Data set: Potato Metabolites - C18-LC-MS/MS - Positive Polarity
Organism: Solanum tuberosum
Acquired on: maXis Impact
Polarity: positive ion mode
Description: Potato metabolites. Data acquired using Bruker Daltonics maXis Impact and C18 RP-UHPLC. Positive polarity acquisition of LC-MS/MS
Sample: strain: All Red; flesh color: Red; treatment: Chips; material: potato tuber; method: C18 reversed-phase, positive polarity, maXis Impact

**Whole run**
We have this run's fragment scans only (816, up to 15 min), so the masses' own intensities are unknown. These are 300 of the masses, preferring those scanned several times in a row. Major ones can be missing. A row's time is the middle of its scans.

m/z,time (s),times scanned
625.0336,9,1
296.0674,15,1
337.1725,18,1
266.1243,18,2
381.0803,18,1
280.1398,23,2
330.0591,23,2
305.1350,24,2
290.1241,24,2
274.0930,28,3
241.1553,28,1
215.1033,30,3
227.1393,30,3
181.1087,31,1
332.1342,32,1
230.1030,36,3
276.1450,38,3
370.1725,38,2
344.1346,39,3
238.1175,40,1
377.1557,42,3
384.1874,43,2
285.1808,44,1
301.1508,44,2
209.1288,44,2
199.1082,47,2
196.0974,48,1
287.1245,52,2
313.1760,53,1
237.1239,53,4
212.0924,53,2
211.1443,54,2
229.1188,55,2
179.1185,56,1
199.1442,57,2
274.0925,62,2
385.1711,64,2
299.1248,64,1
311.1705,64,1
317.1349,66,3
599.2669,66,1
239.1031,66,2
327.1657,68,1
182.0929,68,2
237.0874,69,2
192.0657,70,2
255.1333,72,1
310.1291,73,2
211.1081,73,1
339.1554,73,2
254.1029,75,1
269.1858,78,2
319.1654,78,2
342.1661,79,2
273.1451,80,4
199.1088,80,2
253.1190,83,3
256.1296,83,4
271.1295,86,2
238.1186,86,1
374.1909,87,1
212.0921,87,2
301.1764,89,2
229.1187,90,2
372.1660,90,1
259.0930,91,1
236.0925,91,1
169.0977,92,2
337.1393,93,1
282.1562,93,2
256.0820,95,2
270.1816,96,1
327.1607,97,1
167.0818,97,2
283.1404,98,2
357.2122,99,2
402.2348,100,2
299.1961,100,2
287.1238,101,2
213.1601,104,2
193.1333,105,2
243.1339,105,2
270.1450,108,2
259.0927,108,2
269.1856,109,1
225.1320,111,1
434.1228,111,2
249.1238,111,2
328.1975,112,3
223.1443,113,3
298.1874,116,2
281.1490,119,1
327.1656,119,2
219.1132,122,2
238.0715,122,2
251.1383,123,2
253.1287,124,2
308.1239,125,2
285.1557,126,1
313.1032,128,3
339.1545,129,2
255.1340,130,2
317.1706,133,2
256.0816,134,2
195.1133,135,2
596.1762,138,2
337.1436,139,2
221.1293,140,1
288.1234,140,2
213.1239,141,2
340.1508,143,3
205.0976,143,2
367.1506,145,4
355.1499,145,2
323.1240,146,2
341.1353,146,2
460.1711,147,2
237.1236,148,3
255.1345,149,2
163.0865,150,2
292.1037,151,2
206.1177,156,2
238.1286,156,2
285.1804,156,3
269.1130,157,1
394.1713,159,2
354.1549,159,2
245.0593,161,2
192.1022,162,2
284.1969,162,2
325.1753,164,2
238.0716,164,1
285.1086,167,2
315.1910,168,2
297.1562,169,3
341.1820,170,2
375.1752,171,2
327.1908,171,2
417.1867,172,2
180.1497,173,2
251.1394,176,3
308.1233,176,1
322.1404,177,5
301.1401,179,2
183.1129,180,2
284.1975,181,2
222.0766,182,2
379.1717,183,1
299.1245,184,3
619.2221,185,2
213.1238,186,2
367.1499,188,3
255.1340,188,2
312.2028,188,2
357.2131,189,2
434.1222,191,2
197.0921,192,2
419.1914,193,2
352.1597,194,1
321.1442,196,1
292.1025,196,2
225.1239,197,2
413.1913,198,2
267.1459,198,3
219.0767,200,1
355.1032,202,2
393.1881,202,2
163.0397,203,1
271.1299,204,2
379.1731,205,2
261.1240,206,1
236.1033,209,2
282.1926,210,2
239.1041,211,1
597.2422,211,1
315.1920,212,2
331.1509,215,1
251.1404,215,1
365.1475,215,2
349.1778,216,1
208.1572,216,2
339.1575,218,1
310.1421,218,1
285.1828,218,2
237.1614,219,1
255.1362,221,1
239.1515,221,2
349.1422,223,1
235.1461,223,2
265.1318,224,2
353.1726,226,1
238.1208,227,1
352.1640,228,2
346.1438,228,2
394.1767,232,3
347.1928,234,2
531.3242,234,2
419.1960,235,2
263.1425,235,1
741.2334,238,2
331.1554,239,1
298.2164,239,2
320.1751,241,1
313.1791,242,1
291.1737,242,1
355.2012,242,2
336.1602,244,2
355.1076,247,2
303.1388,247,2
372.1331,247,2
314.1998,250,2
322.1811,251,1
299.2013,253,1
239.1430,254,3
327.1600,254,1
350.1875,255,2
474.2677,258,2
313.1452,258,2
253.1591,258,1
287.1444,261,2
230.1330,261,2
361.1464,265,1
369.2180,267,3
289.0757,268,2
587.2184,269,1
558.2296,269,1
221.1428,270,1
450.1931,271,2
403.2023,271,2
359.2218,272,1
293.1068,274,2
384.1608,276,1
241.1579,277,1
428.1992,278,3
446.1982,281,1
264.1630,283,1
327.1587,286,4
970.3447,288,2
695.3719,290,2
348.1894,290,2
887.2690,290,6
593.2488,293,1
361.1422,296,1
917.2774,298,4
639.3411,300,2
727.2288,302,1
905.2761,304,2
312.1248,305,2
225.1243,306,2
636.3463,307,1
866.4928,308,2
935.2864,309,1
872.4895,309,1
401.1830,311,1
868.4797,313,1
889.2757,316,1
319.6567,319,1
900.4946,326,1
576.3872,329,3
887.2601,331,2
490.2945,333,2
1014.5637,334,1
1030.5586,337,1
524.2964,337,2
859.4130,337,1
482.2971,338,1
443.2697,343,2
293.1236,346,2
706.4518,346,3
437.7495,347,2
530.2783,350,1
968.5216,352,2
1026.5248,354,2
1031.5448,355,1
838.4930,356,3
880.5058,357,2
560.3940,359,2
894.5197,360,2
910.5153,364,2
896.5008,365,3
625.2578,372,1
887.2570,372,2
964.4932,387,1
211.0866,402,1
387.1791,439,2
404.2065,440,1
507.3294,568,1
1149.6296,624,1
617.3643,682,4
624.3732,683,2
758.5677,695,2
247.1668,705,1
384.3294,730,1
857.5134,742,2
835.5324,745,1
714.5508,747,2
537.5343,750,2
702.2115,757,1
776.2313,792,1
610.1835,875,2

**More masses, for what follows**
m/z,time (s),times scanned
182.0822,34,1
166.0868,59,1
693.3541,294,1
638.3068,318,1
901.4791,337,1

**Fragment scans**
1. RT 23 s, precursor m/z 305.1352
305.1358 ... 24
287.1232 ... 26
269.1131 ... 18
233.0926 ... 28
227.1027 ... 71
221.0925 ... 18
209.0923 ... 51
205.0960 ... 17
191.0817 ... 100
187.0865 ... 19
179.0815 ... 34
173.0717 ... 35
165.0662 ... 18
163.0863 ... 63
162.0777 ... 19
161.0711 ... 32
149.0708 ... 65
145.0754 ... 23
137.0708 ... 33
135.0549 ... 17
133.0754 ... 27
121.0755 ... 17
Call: [M+H]+ of C12H20N2O7. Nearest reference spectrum Deoxyfructosazine, OC(CO)C(O)C(O)c1cnc(CC(O)C(O)CO)cn1; the fit is partial, so an isomer is as likely.
Annotated peaks:
m/z 121.0755 C7H9N2+
m/z 133.0754 C8H9N2+
m/z 135.0549 C7H7N2O+
m/z 137.0708 C7H9N2O+
m/z 145.0754 C9H9N2+
m/z 149.0708 C8H9N2O+
m/z 161.0711 C9H9N2O+
m/z 162.0777 C9H10N2O+•
m/z 163.0863 C9H11N2O+
m/z 165.0662 C8H9N2O2+
m/z 173.0717 C10H9N2O+
m/z 179.0815 C9H11N2O2+
m/z 187.0865 C11H11N2O+
m/z 191.0817 C10H11N2O2+
m/z 209.0923 C10H13N2O3+
m/z 227.1027 C10H15N2O4+ (C2H6O3 lost)
m/z 233.0926 C12H13N2O3+
m/z 269.1131 C12H17N2O5+ (2 H2O lost)
m/z 287.1232 C12H19N2O6+ (H2O lost)
m/z 305.1358 C12H21N2O7+ precursor

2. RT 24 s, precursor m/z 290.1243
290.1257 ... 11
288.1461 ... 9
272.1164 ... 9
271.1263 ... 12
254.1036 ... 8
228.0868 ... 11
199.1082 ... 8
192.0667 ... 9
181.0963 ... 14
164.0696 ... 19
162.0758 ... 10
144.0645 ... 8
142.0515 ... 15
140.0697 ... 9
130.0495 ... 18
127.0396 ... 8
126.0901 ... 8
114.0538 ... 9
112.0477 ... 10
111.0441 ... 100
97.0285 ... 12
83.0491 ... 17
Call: [M+H]+ of C12H19NO7; a weak lead is O=CC(NCc1ccc(CO)o1)C(O)C(O)C(O)CO or something close to it. Estimated probability 0.66.
Candidates for C12H19NO7 [M+H]+, with the chance of each:
O=CC(NCc1ccc(CO)o1)C(O)C(O)C(O)CO (0.17)
something else (0.83)
Annotated peaks:
m/z 83.0491 C5H7O+
m/z 97.0285 C5H5O2+
m/z 111.0441 C6H7O2+
m/z 114.0538 C5H8NO2+
m/z 126.0901 C7H12NO+
m/z 127.0396 C6H7O3+
m/z 130.0495 C5H8NO3+
m/z 140.0697 C7H10NO2+
m/z 144.0645 C6H10NO3+
m/z 162.0758 C6H12NO4+
m/z 164.0696 C9H10NO2+
m/z 192.0667 C10H10NO3+
m/z 228.0868 C10H14NO5+ (C2H6O2 lost)
m/z 254.1036 C12H16NO5+ (2 H2O lost)
m/z 290.1257 C12H20NO7+ precursor

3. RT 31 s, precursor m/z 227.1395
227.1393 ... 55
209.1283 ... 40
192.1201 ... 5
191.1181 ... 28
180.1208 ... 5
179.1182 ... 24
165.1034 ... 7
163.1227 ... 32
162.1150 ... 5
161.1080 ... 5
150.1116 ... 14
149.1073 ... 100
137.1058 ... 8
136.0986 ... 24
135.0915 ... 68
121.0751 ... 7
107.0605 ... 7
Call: Likely formula C11H18N2O3 ([M+H]+, ion C11H19N2O3+). Estimated probability 1.00.
Annotated peaks:
m/z 107.0605 C6H7N2+
m/z 121.0751 C7H9N2+
m/z 135.0915 C8H11N2+ (C3H8O3 lost)
m/z 136.0986 C8H12N2+•
m/z 149.1073 C9H13N2+ (C2H6O3 lost)
m/z 161.1080 C10H13N2+
m/z 163.1227 C10H15N2+ (CH2O2 + H2O lost)
m/z 165.1034 C9H13N2O+ (C2H6O2 lost)
m/z 179.1182 C10H15N2O+ (CH4O2 lost)
m/z 191.1181 C11H15N2O+ (2 H2O lost)
m/z 209.1283 C11H17N2O2+ (H2O lost)
m/z 227.1393 C11H19N2O3+ precursor

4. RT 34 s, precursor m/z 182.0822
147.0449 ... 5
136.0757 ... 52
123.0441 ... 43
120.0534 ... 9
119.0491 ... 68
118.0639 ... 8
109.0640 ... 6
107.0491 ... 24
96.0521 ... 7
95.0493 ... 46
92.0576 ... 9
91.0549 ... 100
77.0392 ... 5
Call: [M+H]+ of Tyrosine (C9H11NO3); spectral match. NC(Cc1ccc(O)cc1)C(=O)O.
Annotated peaks:
m/z 77.0392 C6H5+ phenyl
m/z 91.0549 C7H7+ benzyl/tropylium
m/z 95.0493 C6H7O+ (piece *c1ccc(O)cc1)
m/z 107.0491 C7H7O+ hydroxybenzyl
m/z 109.0640 C7H9O+ (piece *Cc1ccc(O)cc1)
m/z 119.0491 C8H7O+ (CH5NO2 lost)
m/z 123.0441 C7H7O2+ (C2H5NO lost)
m/z 136.0757 C8H10NO+ tyrosine immonium
m/z 147.0449 C9H7O2+ (H2O + NH3 lost)

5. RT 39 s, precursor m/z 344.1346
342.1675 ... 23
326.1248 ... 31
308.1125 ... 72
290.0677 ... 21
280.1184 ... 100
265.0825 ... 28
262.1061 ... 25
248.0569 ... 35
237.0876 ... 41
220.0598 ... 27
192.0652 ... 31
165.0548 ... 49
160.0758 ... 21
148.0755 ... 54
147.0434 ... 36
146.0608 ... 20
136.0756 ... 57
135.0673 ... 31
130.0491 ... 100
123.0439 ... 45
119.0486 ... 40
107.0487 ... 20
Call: Likely formula C15H21NO8 ([M+H]+, ion C15H22NO8+). Estimated probability 0.98.
Annotated peaks:
m/z 107.0487 C7H7O+
m/z 119.0486 C8H7O+
m/z 123.0439 C7H7O2+
m/z 130.0491 C5H8NO3+
m/z 135.0673 C8H9NO+•
m/z 136.0756 C8H10NO+
m/z 146.0608 C9H8NO+
m/z 147.0434 C9H7O2+
m/z 148.0755 C9H10NO+
m/z 160.0758 C10H10NO+
m/z 165.0548 C9H9O3+
m/z 192.0652 C10H10NO3+
m/z 248.0569 C12H10NO5+
m/z 262.1061 C14H16NO4+
m/z 280.1184 C14H18NO5+ (CH2O2 + H2O lost)
m/z 308.1125 C15H18NO6+ (2 H2O lost)
m/z 326.1248 C15H20NO7+ (H2O lost)

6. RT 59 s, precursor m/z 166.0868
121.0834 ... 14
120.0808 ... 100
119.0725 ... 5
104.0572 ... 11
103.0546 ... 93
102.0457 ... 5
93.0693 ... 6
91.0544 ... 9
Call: Level 2: Phenylalanine | C9H11NO2 | [M+H]+ | NC(Cc1ccccc1)C(=O)O.
Annotated peaks:
m/z 91.0544 C7H7+ benzyl/tropylium
m/z 93.0693 C7H9+ (piece *Cc1ccccc1)
m/z 103.0546 C8H7+ (CH5NO2 lost)
m/z 120.0808 C8H10N+ phenylalanine immonium

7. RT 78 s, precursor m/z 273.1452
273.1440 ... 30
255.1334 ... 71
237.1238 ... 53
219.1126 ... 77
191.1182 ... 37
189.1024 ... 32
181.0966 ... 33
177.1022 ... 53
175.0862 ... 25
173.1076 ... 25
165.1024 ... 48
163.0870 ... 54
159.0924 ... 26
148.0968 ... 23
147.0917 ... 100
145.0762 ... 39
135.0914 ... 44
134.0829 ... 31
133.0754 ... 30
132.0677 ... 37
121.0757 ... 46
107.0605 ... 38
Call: Likely formula C12H20N2O5 ([M+H]+, ion C12H21N2O5+). Estimated probability 0.99.
Candidates for C12H20N2O5 [M+H]+, with the chance of each:
4-[5-(3,4-dihydroxybutyl)pyrazin-2-yl]butane-1,2,3-triol, OCC(O)CCc1cnc(CC(O)C(O)CO)cn1 (0.18)
something else (0.82)
Annotated peaks:
m/z 107.0605 C6H7N2+
m/z 121.0757 C7H9N2+
m/z 132.0677 C8H8N2+•
m/z 133.0754 C8H9N2+
m/z 134.0829 C8H10N2+•
m/z 135.0914 C8H11N2+
m/z 145.0762 C9H9N2+
m/z 147.0917 C9H11N2+
m/z 159.0924 C10H11N2+
m/z 163.0870 C9H11N2O+
m/z 165.1024 C9H13N2O+
m/z 173.1076 C11H13N2+
m/z 175.0862 C10H11N2O+
m/z 177.1022 C10H13N2O+
m/z 181.0966 C9H13N2O2+ (C3H8O3 lost)
m/z 189.1024 C11H13N2O+
m/z 191.1182 C11H15N2O+
m/z 219.1126 C12H15N2O2+ (3 H2O lost)
m/z 237.1238 C12H17N2O3+ (2 H2O lost)
m/z 255.1334 C12H19N2O4+ (H2O lost)
m/z 273.1440 C12H21N2O5+ precursor

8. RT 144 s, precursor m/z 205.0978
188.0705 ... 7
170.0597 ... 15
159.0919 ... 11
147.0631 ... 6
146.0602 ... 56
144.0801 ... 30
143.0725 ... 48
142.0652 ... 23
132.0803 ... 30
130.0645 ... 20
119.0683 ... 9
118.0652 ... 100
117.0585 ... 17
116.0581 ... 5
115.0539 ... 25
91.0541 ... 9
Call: Level 2: Tryptophan | C11H12N2O2 | [M+H]+ | NC(Cc1c[nH]c2ccccc12)C(=O)O.
Annotated peaks:
m/z 91.0541 C7H7+
m/z 115.0539 C9H7+ (C2H6N2O2 lost)
m/z 118.0652 C8H8N+ (piece *c1c[nH]c2ccccc12)
m/z 130.0645 C9H8N+ indolylmethyl (quinolinium)
m/z 132.0803 C9H10N+ (piece *Cc1c[nH]c2ccccc12)
m/z 142.0652 C10H8N+ (CH5NO2 lost)
m/z 143.0725 C10H9N+•
m/z 144.0801 C10H10N+ (CH3NO2 lost)
m/z 146.0602 C9H8NO+ (C2H5NO lost)
m/z 159.0919 C10H11N2+ tryptophan immonium
m/z 170.0597 C11H8NO+ (H2O + NH3 lost)
m/z 188.0705 C11H10NO2+ (NH3 lost)

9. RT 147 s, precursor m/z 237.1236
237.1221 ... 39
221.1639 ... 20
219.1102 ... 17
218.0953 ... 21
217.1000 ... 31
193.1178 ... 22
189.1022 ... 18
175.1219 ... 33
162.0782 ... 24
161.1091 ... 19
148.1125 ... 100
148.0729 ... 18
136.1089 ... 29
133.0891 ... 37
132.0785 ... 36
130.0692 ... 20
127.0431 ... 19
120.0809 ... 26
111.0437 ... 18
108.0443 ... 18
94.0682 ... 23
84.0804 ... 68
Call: Likely formula C12H16N2O3 ([M+H]+, ion C12H17N2O3+). Estimated probability 0.78.
Annotated peaks:
m/z 84.0804 C5H10N+
m/z 108.0443 C6H6NO+
m/z 111.0437 C6H7O2+
m/z 120.0809 C8H10N+
m/z 133.0891 C9H11N+•
m/z 148.1125 C10H14N+ (C2H3NO3 lost)
m/z 162.0782 C9H10N2O+•
m/z 175.1219 C11H15N2+ (CH2O3 lost)
m/z 189.1022 C11H13N2O+ (CH4O2 lost)
m/z 237.1221 C12H17N2O3+ precursor

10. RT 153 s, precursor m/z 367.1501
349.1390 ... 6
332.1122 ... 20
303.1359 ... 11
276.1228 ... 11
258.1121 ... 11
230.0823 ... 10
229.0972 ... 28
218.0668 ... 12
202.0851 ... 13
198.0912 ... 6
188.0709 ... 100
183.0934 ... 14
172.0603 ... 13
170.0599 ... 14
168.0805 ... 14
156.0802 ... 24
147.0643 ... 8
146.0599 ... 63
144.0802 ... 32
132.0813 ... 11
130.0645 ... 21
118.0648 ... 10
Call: [M+H]+ of C17H22N2O7. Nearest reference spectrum 1-beta-D-Glucopyranosyl-L-tryptophan, NC(Cc1cn(C2OC(CO)C(O)C(O)C2O)c2ccccc12)C(=O)O; the fit is partial, so an isomer is as likely.
Annotated peaks:
m/z 118.0648 C8H8N+
m/z 130.0645 C9H8N+
m/z 132.0813 C9H10N+
m/z 144.0802 C10H10N+
m/z 146.0599 C9H8NO+
m/z 156.0802 C11H10N+
m/z 168.0805 C12H10N+
m/z 170.0599 C11H8NO+
m/z 172.0603 C7H10NO4+
m/z 188.0709 C11H10NO2+
m/z 198.0912 C13H12NO+
m/z 202.0851 C12H12NO2+
m/z 218.0668 C8H12NO6+
m/z 229.0972 C13H13N2O2+
m/z 230.0823 C13H12NO3+
m/z 258.1121 C15H16NO3+
m/z 276.1228 C15H18NO4+ (C2H5NO3 lost)
m/z 303.1359 C16H19N2O4+ (CH2O2 + H2O lost)
m/z 332.1122 C17H18NO6+ (H2O + NH3 lost)

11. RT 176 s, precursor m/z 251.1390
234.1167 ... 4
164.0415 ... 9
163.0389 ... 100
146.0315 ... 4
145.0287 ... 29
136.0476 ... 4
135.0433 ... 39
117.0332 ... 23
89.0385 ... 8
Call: C13H18N2O3, [M+H]+: Caffeoyl putrescin or an isomer (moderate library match). NCCCCNC(=O)C=Cc1ccc(O)c(O)c1.
Annotated peaks:
m/z 117.0332 C8H5O+
m/z 135.0433 C8H7O2+
m/z 163.0389 C9H7O3+ (C4H12N2 lost)

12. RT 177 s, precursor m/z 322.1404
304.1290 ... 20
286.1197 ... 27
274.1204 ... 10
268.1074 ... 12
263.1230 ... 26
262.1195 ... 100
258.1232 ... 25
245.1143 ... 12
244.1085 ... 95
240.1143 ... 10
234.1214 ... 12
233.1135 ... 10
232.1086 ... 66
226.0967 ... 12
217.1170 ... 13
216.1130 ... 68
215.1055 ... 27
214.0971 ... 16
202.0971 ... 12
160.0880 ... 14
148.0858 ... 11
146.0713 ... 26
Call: Likely formula C15H19N3O5 ([M+H]+, ion C15H20N3O5+). Estimated probability 0.98.
Annotated peaks:
m/z 146.0713 C8H8N3+
m/z 148.0858 C8H10N3+
m/z 202.0971 C11H12N3O+
m/z 214.0971 C12H12N3O+
m/z 215.1055 C14H15O2+
m/z 216.1130 C12H14N3O+
m/z 226.0967 C13H12N3O+
m/z 232.1086 C12H14N3O2+ (C3H6O3 lost)
m/z 240.1143 C14H14N3O+
m/z 244.1085 C13H14N3O2+ (C2H6O3 lost)
m/z 258.1232 C14H16N3O2+ (CH2O2 + H2O lost)
m/z 262.1195 C13H16N3O3+ (C2H4O2 lost)
m/z 268.1074 C15H14N3O2+ (3 H2O lost)
m/z 274.1204 C14H16N3O3+ (CH4O2 lost)
m/z 286.1197 C15H16N3O3+ (2 H2O lost)
m/z 304.1290 C15H18N3O4+ (H2O lost)

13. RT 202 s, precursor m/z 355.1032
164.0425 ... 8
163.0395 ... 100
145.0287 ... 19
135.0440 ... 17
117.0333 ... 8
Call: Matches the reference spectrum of Chlorogenic Acid. Formula C16H18O9, ion [M+H]+, structure O=C(C=Cc1ccc(O)c(O)c1)OC1CC(O)(C(=O)O)CC(O)C1O. The isomer Cryptochlorogenic acid (O=C(C=Cc1ccc(O)c(O)c1)OC1C(O)CC(O)(C(=O)O)CC1O) fits about as well.
Annotated peaks:
m/z 117.0333 C8H5O+
m/z 135.0440 C8H7O2+
m/z 145.0287 C9H5O2+
m/z 163.0395 C9H7O3+

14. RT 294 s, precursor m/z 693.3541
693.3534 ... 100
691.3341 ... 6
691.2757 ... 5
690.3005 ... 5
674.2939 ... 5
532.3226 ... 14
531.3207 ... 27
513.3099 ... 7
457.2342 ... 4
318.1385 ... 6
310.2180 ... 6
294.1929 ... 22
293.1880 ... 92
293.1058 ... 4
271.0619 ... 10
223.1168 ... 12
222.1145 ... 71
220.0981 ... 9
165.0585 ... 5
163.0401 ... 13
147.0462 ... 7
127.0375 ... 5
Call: [M+H]+ of C37H48N4O9, probably O=C(C=Cc1ccc(O)c(O)c1)NCCCN(CCCCNCCCNC(=O)CCc1ccc(O)c(O)c1)C(=O)CCc1ccc(O)c(O)c1. Estimated probability 0.71. Class: Phenols.
Candidates for C37H48N4O9 [M+H]+, with the chance of each:
O=C(C=Cc1ccc(O)c(O)c1)NCCCN(CCCCNCCCNC(=O)CCc1ccc(O)c(O)c1)C(=O)CCc1ccc(O)c(O)c1 (0.71)
something else (0.29)
Annotated peaks:
m/z 163.0401 C9H7O3+ caffeoyl acylium
m/z 220.0981 C12H14NO3+
m/z 222.1145 C15H14N2+•
m/z 293.1058 C21H13N2+
m/z 310.2180 C21H28NO+
m/z 693.3534 C37H49N4O9+ precursor

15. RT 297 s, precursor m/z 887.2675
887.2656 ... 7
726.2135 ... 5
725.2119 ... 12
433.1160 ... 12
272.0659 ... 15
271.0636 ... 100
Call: Likely formula C42H47O21 ([M]+, ion C42H47O21+).

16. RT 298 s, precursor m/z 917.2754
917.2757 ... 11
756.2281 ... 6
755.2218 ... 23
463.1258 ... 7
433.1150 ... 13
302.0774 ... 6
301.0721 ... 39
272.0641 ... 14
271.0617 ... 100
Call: Likely formula C43H49O22 ([M]+, ion C43H49O22+). Estimated probability 0.86.
Candidates for C43H49O22 [M]+, with the chance of each:
Pelargonidin 3-(4'''-feruloylrutinoside)-5-glucoside, COc1cc(C=CC(=O)OC2C(C)OC(OCC3OC(Oc4cc5c(OC6OC(CO)C(O)C(O)C6O)cc(O)cc5[o+]c4-c4ccc(O)cc4)C(O)C(O)C3O)C(O)C2O)ccc1O (0.27)
something else (0.73)
Annotated peaks:
m/z 271.0617 C15H11O5+
m/z 301.0721 C16H13O6+
m/z 433.1150 C21H21O10+
m/z 917.2757 C43H49O22+ precursor

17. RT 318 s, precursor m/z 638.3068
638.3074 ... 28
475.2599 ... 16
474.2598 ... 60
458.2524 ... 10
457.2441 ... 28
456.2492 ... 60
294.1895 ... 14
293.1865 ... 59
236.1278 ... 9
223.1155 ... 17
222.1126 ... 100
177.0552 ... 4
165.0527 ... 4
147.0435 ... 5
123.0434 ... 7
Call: Tentatively O=C(CCc1ccc(O)c(O)c1)NCCCCN(CCCNC(=O)CCc1ccc(O)c(O)c1)C(=O)CCc1ccc(O)c(O)c1 (C34H43N3O9, [M+H]+). Estimated probability 0.58. Class: Phenols.
Candidates for C34H43N3O9 [M+H]+, with the chance of each:
O=C(CCc1ccc(O)c(O)c1)NCCCCN(CCCNC(=O)CCc1ccc(O)c(O)c1)C(=O)CCc1ccc(O)c(O)c1 (0.58)
something else (0.42)
Annotated peaks:
m/z 123.0434 C7H7O2+
m/z 147.0435 C9H7O2+
m/z 177.0552 C10H9O3+
m/z 222.1126 C12H16NO3+
m/z 236.1278 C13H18NO3+
m/z 293.1865 C16H25N2O3+
m/z 456.2492 C25H34N3O5+
m/z 457.2441 C23H37O9+
m/z 474.2598 C25H36N3O6+
m/z 475.2599 C29H35N2O4+
m/z 638.3074 C34H44N3O9+ precursor

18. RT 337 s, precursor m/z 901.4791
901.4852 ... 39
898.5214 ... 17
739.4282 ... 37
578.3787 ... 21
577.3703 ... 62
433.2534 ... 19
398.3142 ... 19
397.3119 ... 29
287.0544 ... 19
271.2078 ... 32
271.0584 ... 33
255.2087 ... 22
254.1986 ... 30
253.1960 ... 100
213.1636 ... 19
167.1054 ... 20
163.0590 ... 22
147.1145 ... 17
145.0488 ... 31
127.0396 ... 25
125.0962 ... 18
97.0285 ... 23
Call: [M+H-H2O]+ of C45H74O19; a weak lead is CC(CCC1(O)OC2CC3C4CC=C5CC(OC6OC(CO)C(OC7OC(CO)C(O)C(O)C7O)C(O)C6O)CCC5(C)C4CCC3(C)C2C1C)COC1OC(CO)C(O)C(O)C1O or something close to it. Estimated probability 0.52. Class: Steroids and steroid derivatives.
Candidates for C45H74O19 [M+H-H2O]+, with the chance of each:
CC(CCC1(O)OC2CC3C4CC=C5CC(OC6OC(CO)C(O)C(O)C6OC6OC(CO)C(O)C(O)C6O)CCC5(C)C4CCC3(C)C2C1C)COC1OC(CO)C(O)C(O)C1O (0.04)
Melongoside O, CC(CCC1(O)OC2CC3C4CC=C5CC(OC6OC(CO)C(O)C(OC7OC(CO)C(O)C(O)C7O)C6O)CCC5(C)C4CCC3(C)C2C1C)COC1OC(CO)C(O)C(O)C1O (0.04)
CC(CCC1(O)OC2CC3C4CC=C5CC(OC6OC(CO)C(OC7OC(CO)C(O)C(O)C7O)C(O)C6O)CCC5(C)C4CCC3(C)C2C1C)COC1OC(CO)C(O)C(O)C1O (0.04)
something else (0.88)
Annotated peaks:
m/z 97.0285 C5H5O2+
m/z 125.0962 C8H13O+
m/z 127.0396 C6H7O3+
m/z 145.0488 C6H9O4+
m/z 163.0590 C6H11O5+
m/z 167.1054 C10H15O2+
m/z 213.1636 C16H21+
m/z 253.1960 C19H25+
m/z 255.2087 C19H27+
m/z 271.0584 C15H11O5+
m/z 287.0544 C15H11O6+
m/z 397.3119 C27H41O2+
m/z 433.2534 C32H33O+
m/z 577.3703 C33H53O8+
m/z 578.3787 C33H54O8+•
m/z 739.4282 C39H63O13+
m/z 901.4852 C45H73O18+ precursor

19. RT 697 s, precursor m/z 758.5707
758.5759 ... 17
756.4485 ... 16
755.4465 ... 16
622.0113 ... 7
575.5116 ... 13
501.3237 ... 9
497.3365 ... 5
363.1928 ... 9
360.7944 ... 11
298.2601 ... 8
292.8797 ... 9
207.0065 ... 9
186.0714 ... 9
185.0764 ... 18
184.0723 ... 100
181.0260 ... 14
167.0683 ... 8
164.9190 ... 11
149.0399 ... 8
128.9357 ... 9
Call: Level 3: PC 34:2 | C42H80NO8P | [M+H]+. Only the total of carbons and double bonds is known.
Annotated peaks:
m/z 181.0260 C5H10O5P+
m/z 184.0723 C5H15NO4P+
m/z 497.3365 C28H50O5P+
m/z 758.5759 C42H81NO8P+ precursor

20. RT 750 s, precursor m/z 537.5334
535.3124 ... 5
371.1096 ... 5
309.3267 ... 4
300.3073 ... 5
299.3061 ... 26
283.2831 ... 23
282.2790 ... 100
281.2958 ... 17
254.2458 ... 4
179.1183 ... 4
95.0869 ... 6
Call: [M+H]+ of C34H68N2O2; a weak lead is N-[2-(hexadecanoylamino)ethyl]hexadecanamide, CCCCCCCCCCCCCCCC(=O)NCCNC(=O)CCCCCCCCCCCCCCC or something close to it. A better scan would help confirm this. Estimated probability 0.70.
Annotated peaks:
m/z 254.2458 C16H32NO+
m/z 281.2958 C18H37N2+
m/z 282.2790 C18H36NO+
m/z 299.3061 C18H39N2O+
m/z 309.3267 C20H41N2+

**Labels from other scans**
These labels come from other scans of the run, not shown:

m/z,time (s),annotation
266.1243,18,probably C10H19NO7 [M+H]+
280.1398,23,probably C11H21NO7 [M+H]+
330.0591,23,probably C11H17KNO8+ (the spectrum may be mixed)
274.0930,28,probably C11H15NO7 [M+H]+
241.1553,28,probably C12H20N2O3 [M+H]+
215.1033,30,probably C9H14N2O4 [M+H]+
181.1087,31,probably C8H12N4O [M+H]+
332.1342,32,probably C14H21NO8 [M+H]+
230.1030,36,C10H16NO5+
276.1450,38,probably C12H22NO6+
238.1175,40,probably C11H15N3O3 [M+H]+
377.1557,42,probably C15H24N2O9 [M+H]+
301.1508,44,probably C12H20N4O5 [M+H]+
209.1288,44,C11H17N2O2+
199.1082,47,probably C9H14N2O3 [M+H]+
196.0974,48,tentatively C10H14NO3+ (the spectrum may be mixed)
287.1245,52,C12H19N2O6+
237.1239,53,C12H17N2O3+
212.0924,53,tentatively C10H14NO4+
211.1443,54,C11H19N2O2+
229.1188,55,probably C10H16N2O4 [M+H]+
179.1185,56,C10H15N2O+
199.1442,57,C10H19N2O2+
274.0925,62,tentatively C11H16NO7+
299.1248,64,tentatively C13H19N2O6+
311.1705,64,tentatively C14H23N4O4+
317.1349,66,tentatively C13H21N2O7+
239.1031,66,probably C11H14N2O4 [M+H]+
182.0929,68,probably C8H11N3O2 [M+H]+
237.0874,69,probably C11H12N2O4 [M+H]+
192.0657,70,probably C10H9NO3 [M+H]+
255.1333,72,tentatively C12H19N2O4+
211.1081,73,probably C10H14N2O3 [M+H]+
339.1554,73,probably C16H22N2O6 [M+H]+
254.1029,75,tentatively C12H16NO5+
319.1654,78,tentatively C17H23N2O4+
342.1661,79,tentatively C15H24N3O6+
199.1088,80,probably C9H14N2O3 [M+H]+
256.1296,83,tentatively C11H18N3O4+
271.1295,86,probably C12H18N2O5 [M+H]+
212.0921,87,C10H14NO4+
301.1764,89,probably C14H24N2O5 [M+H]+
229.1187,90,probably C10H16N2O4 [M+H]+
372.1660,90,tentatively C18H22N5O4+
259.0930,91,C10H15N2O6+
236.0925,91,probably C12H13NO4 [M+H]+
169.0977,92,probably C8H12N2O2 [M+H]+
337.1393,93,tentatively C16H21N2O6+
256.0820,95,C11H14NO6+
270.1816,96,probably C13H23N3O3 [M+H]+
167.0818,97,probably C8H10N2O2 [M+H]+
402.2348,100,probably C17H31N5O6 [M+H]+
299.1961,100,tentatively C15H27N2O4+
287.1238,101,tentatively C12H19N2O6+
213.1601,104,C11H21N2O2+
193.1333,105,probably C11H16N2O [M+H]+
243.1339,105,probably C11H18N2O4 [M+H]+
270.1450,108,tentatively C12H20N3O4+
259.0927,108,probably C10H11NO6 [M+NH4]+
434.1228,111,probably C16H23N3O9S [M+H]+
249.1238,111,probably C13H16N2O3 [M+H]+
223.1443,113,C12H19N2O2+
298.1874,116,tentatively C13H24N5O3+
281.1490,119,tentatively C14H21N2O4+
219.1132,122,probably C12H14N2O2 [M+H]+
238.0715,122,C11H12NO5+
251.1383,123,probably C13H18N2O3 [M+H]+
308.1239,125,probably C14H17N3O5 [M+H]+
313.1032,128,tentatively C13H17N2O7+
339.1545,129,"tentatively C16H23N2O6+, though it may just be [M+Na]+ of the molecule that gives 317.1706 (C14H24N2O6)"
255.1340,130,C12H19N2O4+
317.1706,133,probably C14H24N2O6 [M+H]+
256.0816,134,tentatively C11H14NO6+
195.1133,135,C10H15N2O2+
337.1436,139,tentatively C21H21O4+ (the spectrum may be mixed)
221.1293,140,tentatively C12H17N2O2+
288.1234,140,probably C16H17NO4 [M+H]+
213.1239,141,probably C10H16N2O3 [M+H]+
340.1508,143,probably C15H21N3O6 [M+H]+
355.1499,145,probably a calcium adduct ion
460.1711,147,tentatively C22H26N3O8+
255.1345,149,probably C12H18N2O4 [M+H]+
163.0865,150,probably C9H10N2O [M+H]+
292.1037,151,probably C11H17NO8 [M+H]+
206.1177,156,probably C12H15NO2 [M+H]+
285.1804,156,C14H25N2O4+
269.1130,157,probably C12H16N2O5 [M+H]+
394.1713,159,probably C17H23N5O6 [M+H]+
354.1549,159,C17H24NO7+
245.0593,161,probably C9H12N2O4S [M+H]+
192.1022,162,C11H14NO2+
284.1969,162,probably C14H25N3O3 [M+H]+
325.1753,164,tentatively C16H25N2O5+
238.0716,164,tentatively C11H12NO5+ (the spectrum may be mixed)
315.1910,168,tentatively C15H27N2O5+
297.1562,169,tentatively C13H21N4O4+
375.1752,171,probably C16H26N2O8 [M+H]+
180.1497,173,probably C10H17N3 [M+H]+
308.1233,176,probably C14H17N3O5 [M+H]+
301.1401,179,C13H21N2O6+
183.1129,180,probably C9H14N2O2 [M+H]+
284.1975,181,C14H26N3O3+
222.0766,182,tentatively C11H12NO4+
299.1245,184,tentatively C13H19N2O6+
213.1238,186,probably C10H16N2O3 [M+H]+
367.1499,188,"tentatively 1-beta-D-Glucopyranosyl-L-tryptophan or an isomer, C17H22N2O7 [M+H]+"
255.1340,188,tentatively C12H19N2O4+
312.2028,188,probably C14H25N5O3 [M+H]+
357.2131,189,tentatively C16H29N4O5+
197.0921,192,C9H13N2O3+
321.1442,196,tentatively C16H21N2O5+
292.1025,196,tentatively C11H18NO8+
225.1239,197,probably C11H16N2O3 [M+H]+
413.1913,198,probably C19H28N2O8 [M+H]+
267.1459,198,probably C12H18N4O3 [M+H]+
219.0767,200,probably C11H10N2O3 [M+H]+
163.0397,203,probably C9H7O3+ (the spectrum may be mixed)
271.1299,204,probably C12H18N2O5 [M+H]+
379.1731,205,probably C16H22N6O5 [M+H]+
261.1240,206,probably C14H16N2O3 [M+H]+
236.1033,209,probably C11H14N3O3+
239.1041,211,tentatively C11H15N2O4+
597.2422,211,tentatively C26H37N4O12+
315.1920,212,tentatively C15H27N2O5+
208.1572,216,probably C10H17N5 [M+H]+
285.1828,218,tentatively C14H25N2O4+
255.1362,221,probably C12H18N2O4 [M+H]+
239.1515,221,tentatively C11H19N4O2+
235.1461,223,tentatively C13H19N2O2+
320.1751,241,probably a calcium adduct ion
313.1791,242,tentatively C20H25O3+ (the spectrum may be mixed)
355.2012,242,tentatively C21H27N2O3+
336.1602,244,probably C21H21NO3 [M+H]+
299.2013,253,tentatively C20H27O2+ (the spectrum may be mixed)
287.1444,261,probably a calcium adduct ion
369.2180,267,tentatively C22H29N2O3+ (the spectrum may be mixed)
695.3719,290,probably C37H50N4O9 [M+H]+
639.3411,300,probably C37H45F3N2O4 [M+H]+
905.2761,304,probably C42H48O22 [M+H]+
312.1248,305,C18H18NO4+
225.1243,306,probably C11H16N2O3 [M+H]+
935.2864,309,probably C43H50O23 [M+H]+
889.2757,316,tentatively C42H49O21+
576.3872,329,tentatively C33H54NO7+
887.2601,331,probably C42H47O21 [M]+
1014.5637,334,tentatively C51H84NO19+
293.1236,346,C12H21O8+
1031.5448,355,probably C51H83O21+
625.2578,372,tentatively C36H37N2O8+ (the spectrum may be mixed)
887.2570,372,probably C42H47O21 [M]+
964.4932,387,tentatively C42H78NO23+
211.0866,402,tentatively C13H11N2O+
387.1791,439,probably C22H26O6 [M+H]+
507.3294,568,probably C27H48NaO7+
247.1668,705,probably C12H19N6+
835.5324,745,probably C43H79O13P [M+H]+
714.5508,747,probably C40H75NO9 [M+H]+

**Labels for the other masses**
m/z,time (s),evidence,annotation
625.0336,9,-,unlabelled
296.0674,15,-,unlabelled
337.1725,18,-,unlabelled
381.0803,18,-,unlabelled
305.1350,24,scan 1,"tentatively Deoxyfructosazine or an isomer, C12H20N2O7 [M+H]+"
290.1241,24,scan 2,"tentatively O=CC(NCc1ccc(CO)o1)C(O)C(O)C(O)CO or an isomer, C12H19NO7 [M+H]+"
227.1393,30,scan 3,probably C11H18N2O3 [M+H]+
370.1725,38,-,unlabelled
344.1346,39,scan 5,probably C15H21NO8 [M+H]+
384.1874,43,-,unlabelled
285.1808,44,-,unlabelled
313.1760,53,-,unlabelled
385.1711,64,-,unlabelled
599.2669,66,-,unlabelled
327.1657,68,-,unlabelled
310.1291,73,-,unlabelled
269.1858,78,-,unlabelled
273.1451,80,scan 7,probably C12H20N2O5 [M+H]+
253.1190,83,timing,probably [M+H-H2O]+ of the molecule that gives 271.1295 (C12H18N2O5)
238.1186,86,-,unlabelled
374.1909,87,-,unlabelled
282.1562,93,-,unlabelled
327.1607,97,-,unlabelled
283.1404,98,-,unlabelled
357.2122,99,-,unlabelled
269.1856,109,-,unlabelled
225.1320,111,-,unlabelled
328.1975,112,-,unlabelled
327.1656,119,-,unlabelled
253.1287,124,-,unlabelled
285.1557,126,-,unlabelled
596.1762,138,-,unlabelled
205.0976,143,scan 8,"putatively Tryptophan, C11H12N2O2 [M+H]+"
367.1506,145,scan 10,"tentatively 1-beta-D-Glucopyranosyl-L-tryptophan or an isomer, C17H22N2O7 [M+H]+"
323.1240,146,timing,probably [M+H-NH3]+ of the molecule that gives 340.1508 (C15H21N3O6)
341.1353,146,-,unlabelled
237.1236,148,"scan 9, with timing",probably [M+H-H2O]+ of the molecule that gives 255.1345 (C12H18N2O4)
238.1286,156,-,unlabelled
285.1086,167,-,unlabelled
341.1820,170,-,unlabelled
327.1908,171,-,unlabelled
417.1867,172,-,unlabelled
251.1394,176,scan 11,"tentatively Caffeoyl putrescin or an isomer, C13H18N2O3 [M+H]+"
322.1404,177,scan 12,probably C15H19N3O5 [M+H]+
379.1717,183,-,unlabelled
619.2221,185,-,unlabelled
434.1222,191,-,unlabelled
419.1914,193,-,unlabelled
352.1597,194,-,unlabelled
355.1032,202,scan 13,"putatively Chlorogenic Acid or an isomer, C16H18O9 [M+H]+"
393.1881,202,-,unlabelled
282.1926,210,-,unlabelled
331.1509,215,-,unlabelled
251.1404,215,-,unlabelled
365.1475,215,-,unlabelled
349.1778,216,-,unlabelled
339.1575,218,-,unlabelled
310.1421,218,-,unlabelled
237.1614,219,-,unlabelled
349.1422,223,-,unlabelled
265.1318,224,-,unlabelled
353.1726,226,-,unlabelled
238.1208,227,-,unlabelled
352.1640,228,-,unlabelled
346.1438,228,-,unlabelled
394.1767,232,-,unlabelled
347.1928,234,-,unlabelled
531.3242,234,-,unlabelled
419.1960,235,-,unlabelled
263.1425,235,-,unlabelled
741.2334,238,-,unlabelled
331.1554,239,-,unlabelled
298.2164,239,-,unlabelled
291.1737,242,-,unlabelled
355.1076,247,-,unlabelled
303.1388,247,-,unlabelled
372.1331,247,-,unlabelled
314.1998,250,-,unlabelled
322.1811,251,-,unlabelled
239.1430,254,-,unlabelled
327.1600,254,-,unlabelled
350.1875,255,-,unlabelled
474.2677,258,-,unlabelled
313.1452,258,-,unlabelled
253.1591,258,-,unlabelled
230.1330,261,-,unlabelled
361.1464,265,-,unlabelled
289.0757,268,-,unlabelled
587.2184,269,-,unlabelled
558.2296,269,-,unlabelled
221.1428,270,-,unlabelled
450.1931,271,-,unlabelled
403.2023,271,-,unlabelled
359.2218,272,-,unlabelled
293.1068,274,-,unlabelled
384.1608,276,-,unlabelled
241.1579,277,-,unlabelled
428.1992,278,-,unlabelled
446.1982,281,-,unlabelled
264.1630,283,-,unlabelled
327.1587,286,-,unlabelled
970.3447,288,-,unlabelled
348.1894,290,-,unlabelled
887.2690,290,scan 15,probably C42H47O21 [M]+
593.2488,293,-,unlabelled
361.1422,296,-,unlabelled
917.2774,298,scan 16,probably C43H49O22 [M]+
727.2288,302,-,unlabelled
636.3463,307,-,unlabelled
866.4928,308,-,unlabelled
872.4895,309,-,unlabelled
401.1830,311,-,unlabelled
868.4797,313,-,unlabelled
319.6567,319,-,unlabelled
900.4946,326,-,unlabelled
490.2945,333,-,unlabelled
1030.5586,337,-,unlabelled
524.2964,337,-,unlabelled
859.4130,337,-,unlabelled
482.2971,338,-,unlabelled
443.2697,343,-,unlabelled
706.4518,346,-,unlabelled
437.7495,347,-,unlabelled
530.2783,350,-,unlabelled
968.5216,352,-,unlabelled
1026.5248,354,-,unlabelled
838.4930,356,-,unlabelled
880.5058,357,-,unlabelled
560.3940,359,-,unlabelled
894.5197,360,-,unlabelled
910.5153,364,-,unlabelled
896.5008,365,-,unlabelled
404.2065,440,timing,probably [M+NH4]+ of the molecule that gives 387.1791 (C22H26O6)
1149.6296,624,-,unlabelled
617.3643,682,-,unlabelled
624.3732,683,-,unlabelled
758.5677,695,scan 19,"PC 34:2, C42H80NO8P [M+H]+"
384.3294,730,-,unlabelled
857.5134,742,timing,probably [M+Na]+ of the molecule that gives 835.5324 (C43H79O13P)
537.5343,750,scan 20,"tentatively N-[2-(hexadecanoylamino)ethyl]hexadecanamide or an isomer, C34H68N2O2 [M+H]+, usually a lab contaminant"
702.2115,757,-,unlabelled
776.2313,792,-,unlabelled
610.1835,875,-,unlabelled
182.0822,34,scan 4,"putatively Tyrosine, C9H11NO3 [M+H]+"
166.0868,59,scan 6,"putatively Phenylalanine, C9H11NO2 [M+H]+"
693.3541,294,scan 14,"likely O=C(C=Cc1ccc(O)c(O)c1)NCCCN(CCCCNCCCNC(=O)CCc1ccc(O)c(O)c1)C(=O)CCc1ccc(O)c(O)c1, C37H48N4O9 [M+H]+"
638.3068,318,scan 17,"tentatively O=C(CCc1ccc(O)c(O)c1)NCCCCN(CCCNC(=O)CCc1ccc(O)c(O)c1)C(=O)CCc1ccc(O)c(O)c1, C34H43N3O9 [M+H]+"
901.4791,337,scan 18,"tentatively CC(CCC1(O)OC2CC3C4CC=C5CC(OC6OC(CO)C(OC7OC(CO)C(O)C(O)C7O)C(O)C6O)CCC5(C)C4CCC3(C)C2C1C)COC1OC(CO)C(O)C(O)C1O or an isomer, C45H74O19 [M+H-H2O]+"

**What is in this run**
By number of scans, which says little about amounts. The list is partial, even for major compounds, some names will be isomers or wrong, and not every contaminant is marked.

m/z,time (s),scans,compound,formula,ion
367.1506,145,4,tentatively 1-beta-D-Glucopyranosyl-L-tryptophan or an isomer,C17H22N2O7,[M+H]+
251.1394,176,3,tentatively Caffeoyl putrescin or an isomer,C13H18N2O3,[M+H]+
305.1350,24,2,tentatively Deoxyfructosazine or an isomer,C12H20N2O7,[M+H]+
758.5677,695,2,PC 34:2,C42H80NO8P,[M+H]+
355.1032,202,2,putatively Chlorogenic Acid or an isomer,C16H18O9,[M+H]+
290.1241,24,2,tentatively O=CC(NCc1ccc(CO)o1)C(O)C(O)C(O)CO or an isomer,C12H19NO7,[M+H]+
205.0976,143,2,putatively Tryptophan,C11H12N2O2,[M+H]+
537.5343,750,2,"tentatively N-[2-(hexadecanoylamino)ethyl]hexadecanamide or an isomer, usually a lab contaminant",C34H68N2O2,[M+H]+
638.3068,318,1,tentatively O=C(CCc1ccc(O)c(O)c1)NCCCCN(CCCNC(=O)CCc1ccc(O)c(O)c1)C(=O)CCc1ccc(O)c(O)c1,C34H43N3O9,[M+H]+
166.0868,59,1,putatively Phenylalanine,C9H11NO2,[M+H]+
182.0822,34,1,putatively Tyrosine,C9H11NO3,[M+H]+
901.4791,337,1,tentatively CC(CCC1(O)OC2CC3C4CC=C5CC(OC6OC(CO)C(OC7OC(CO)C(O)C(O)C7O)C(O)C6O)CCC5(C)C4CCC3(C)C2C1C)COC1OC(CO)C(O)C(O)C1O or an isomer,C45H74O19,[M+H-H2O]+
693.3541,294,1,likely O=C(C=Cc1ccc(O)c(O)c1)NCCCN(CCCCNCCCNC(=O)CCc1ccc(O)c(O)c1)C(=O)CCc1ccc(O)c(O)c1,C37H48N4O9,[M+H]+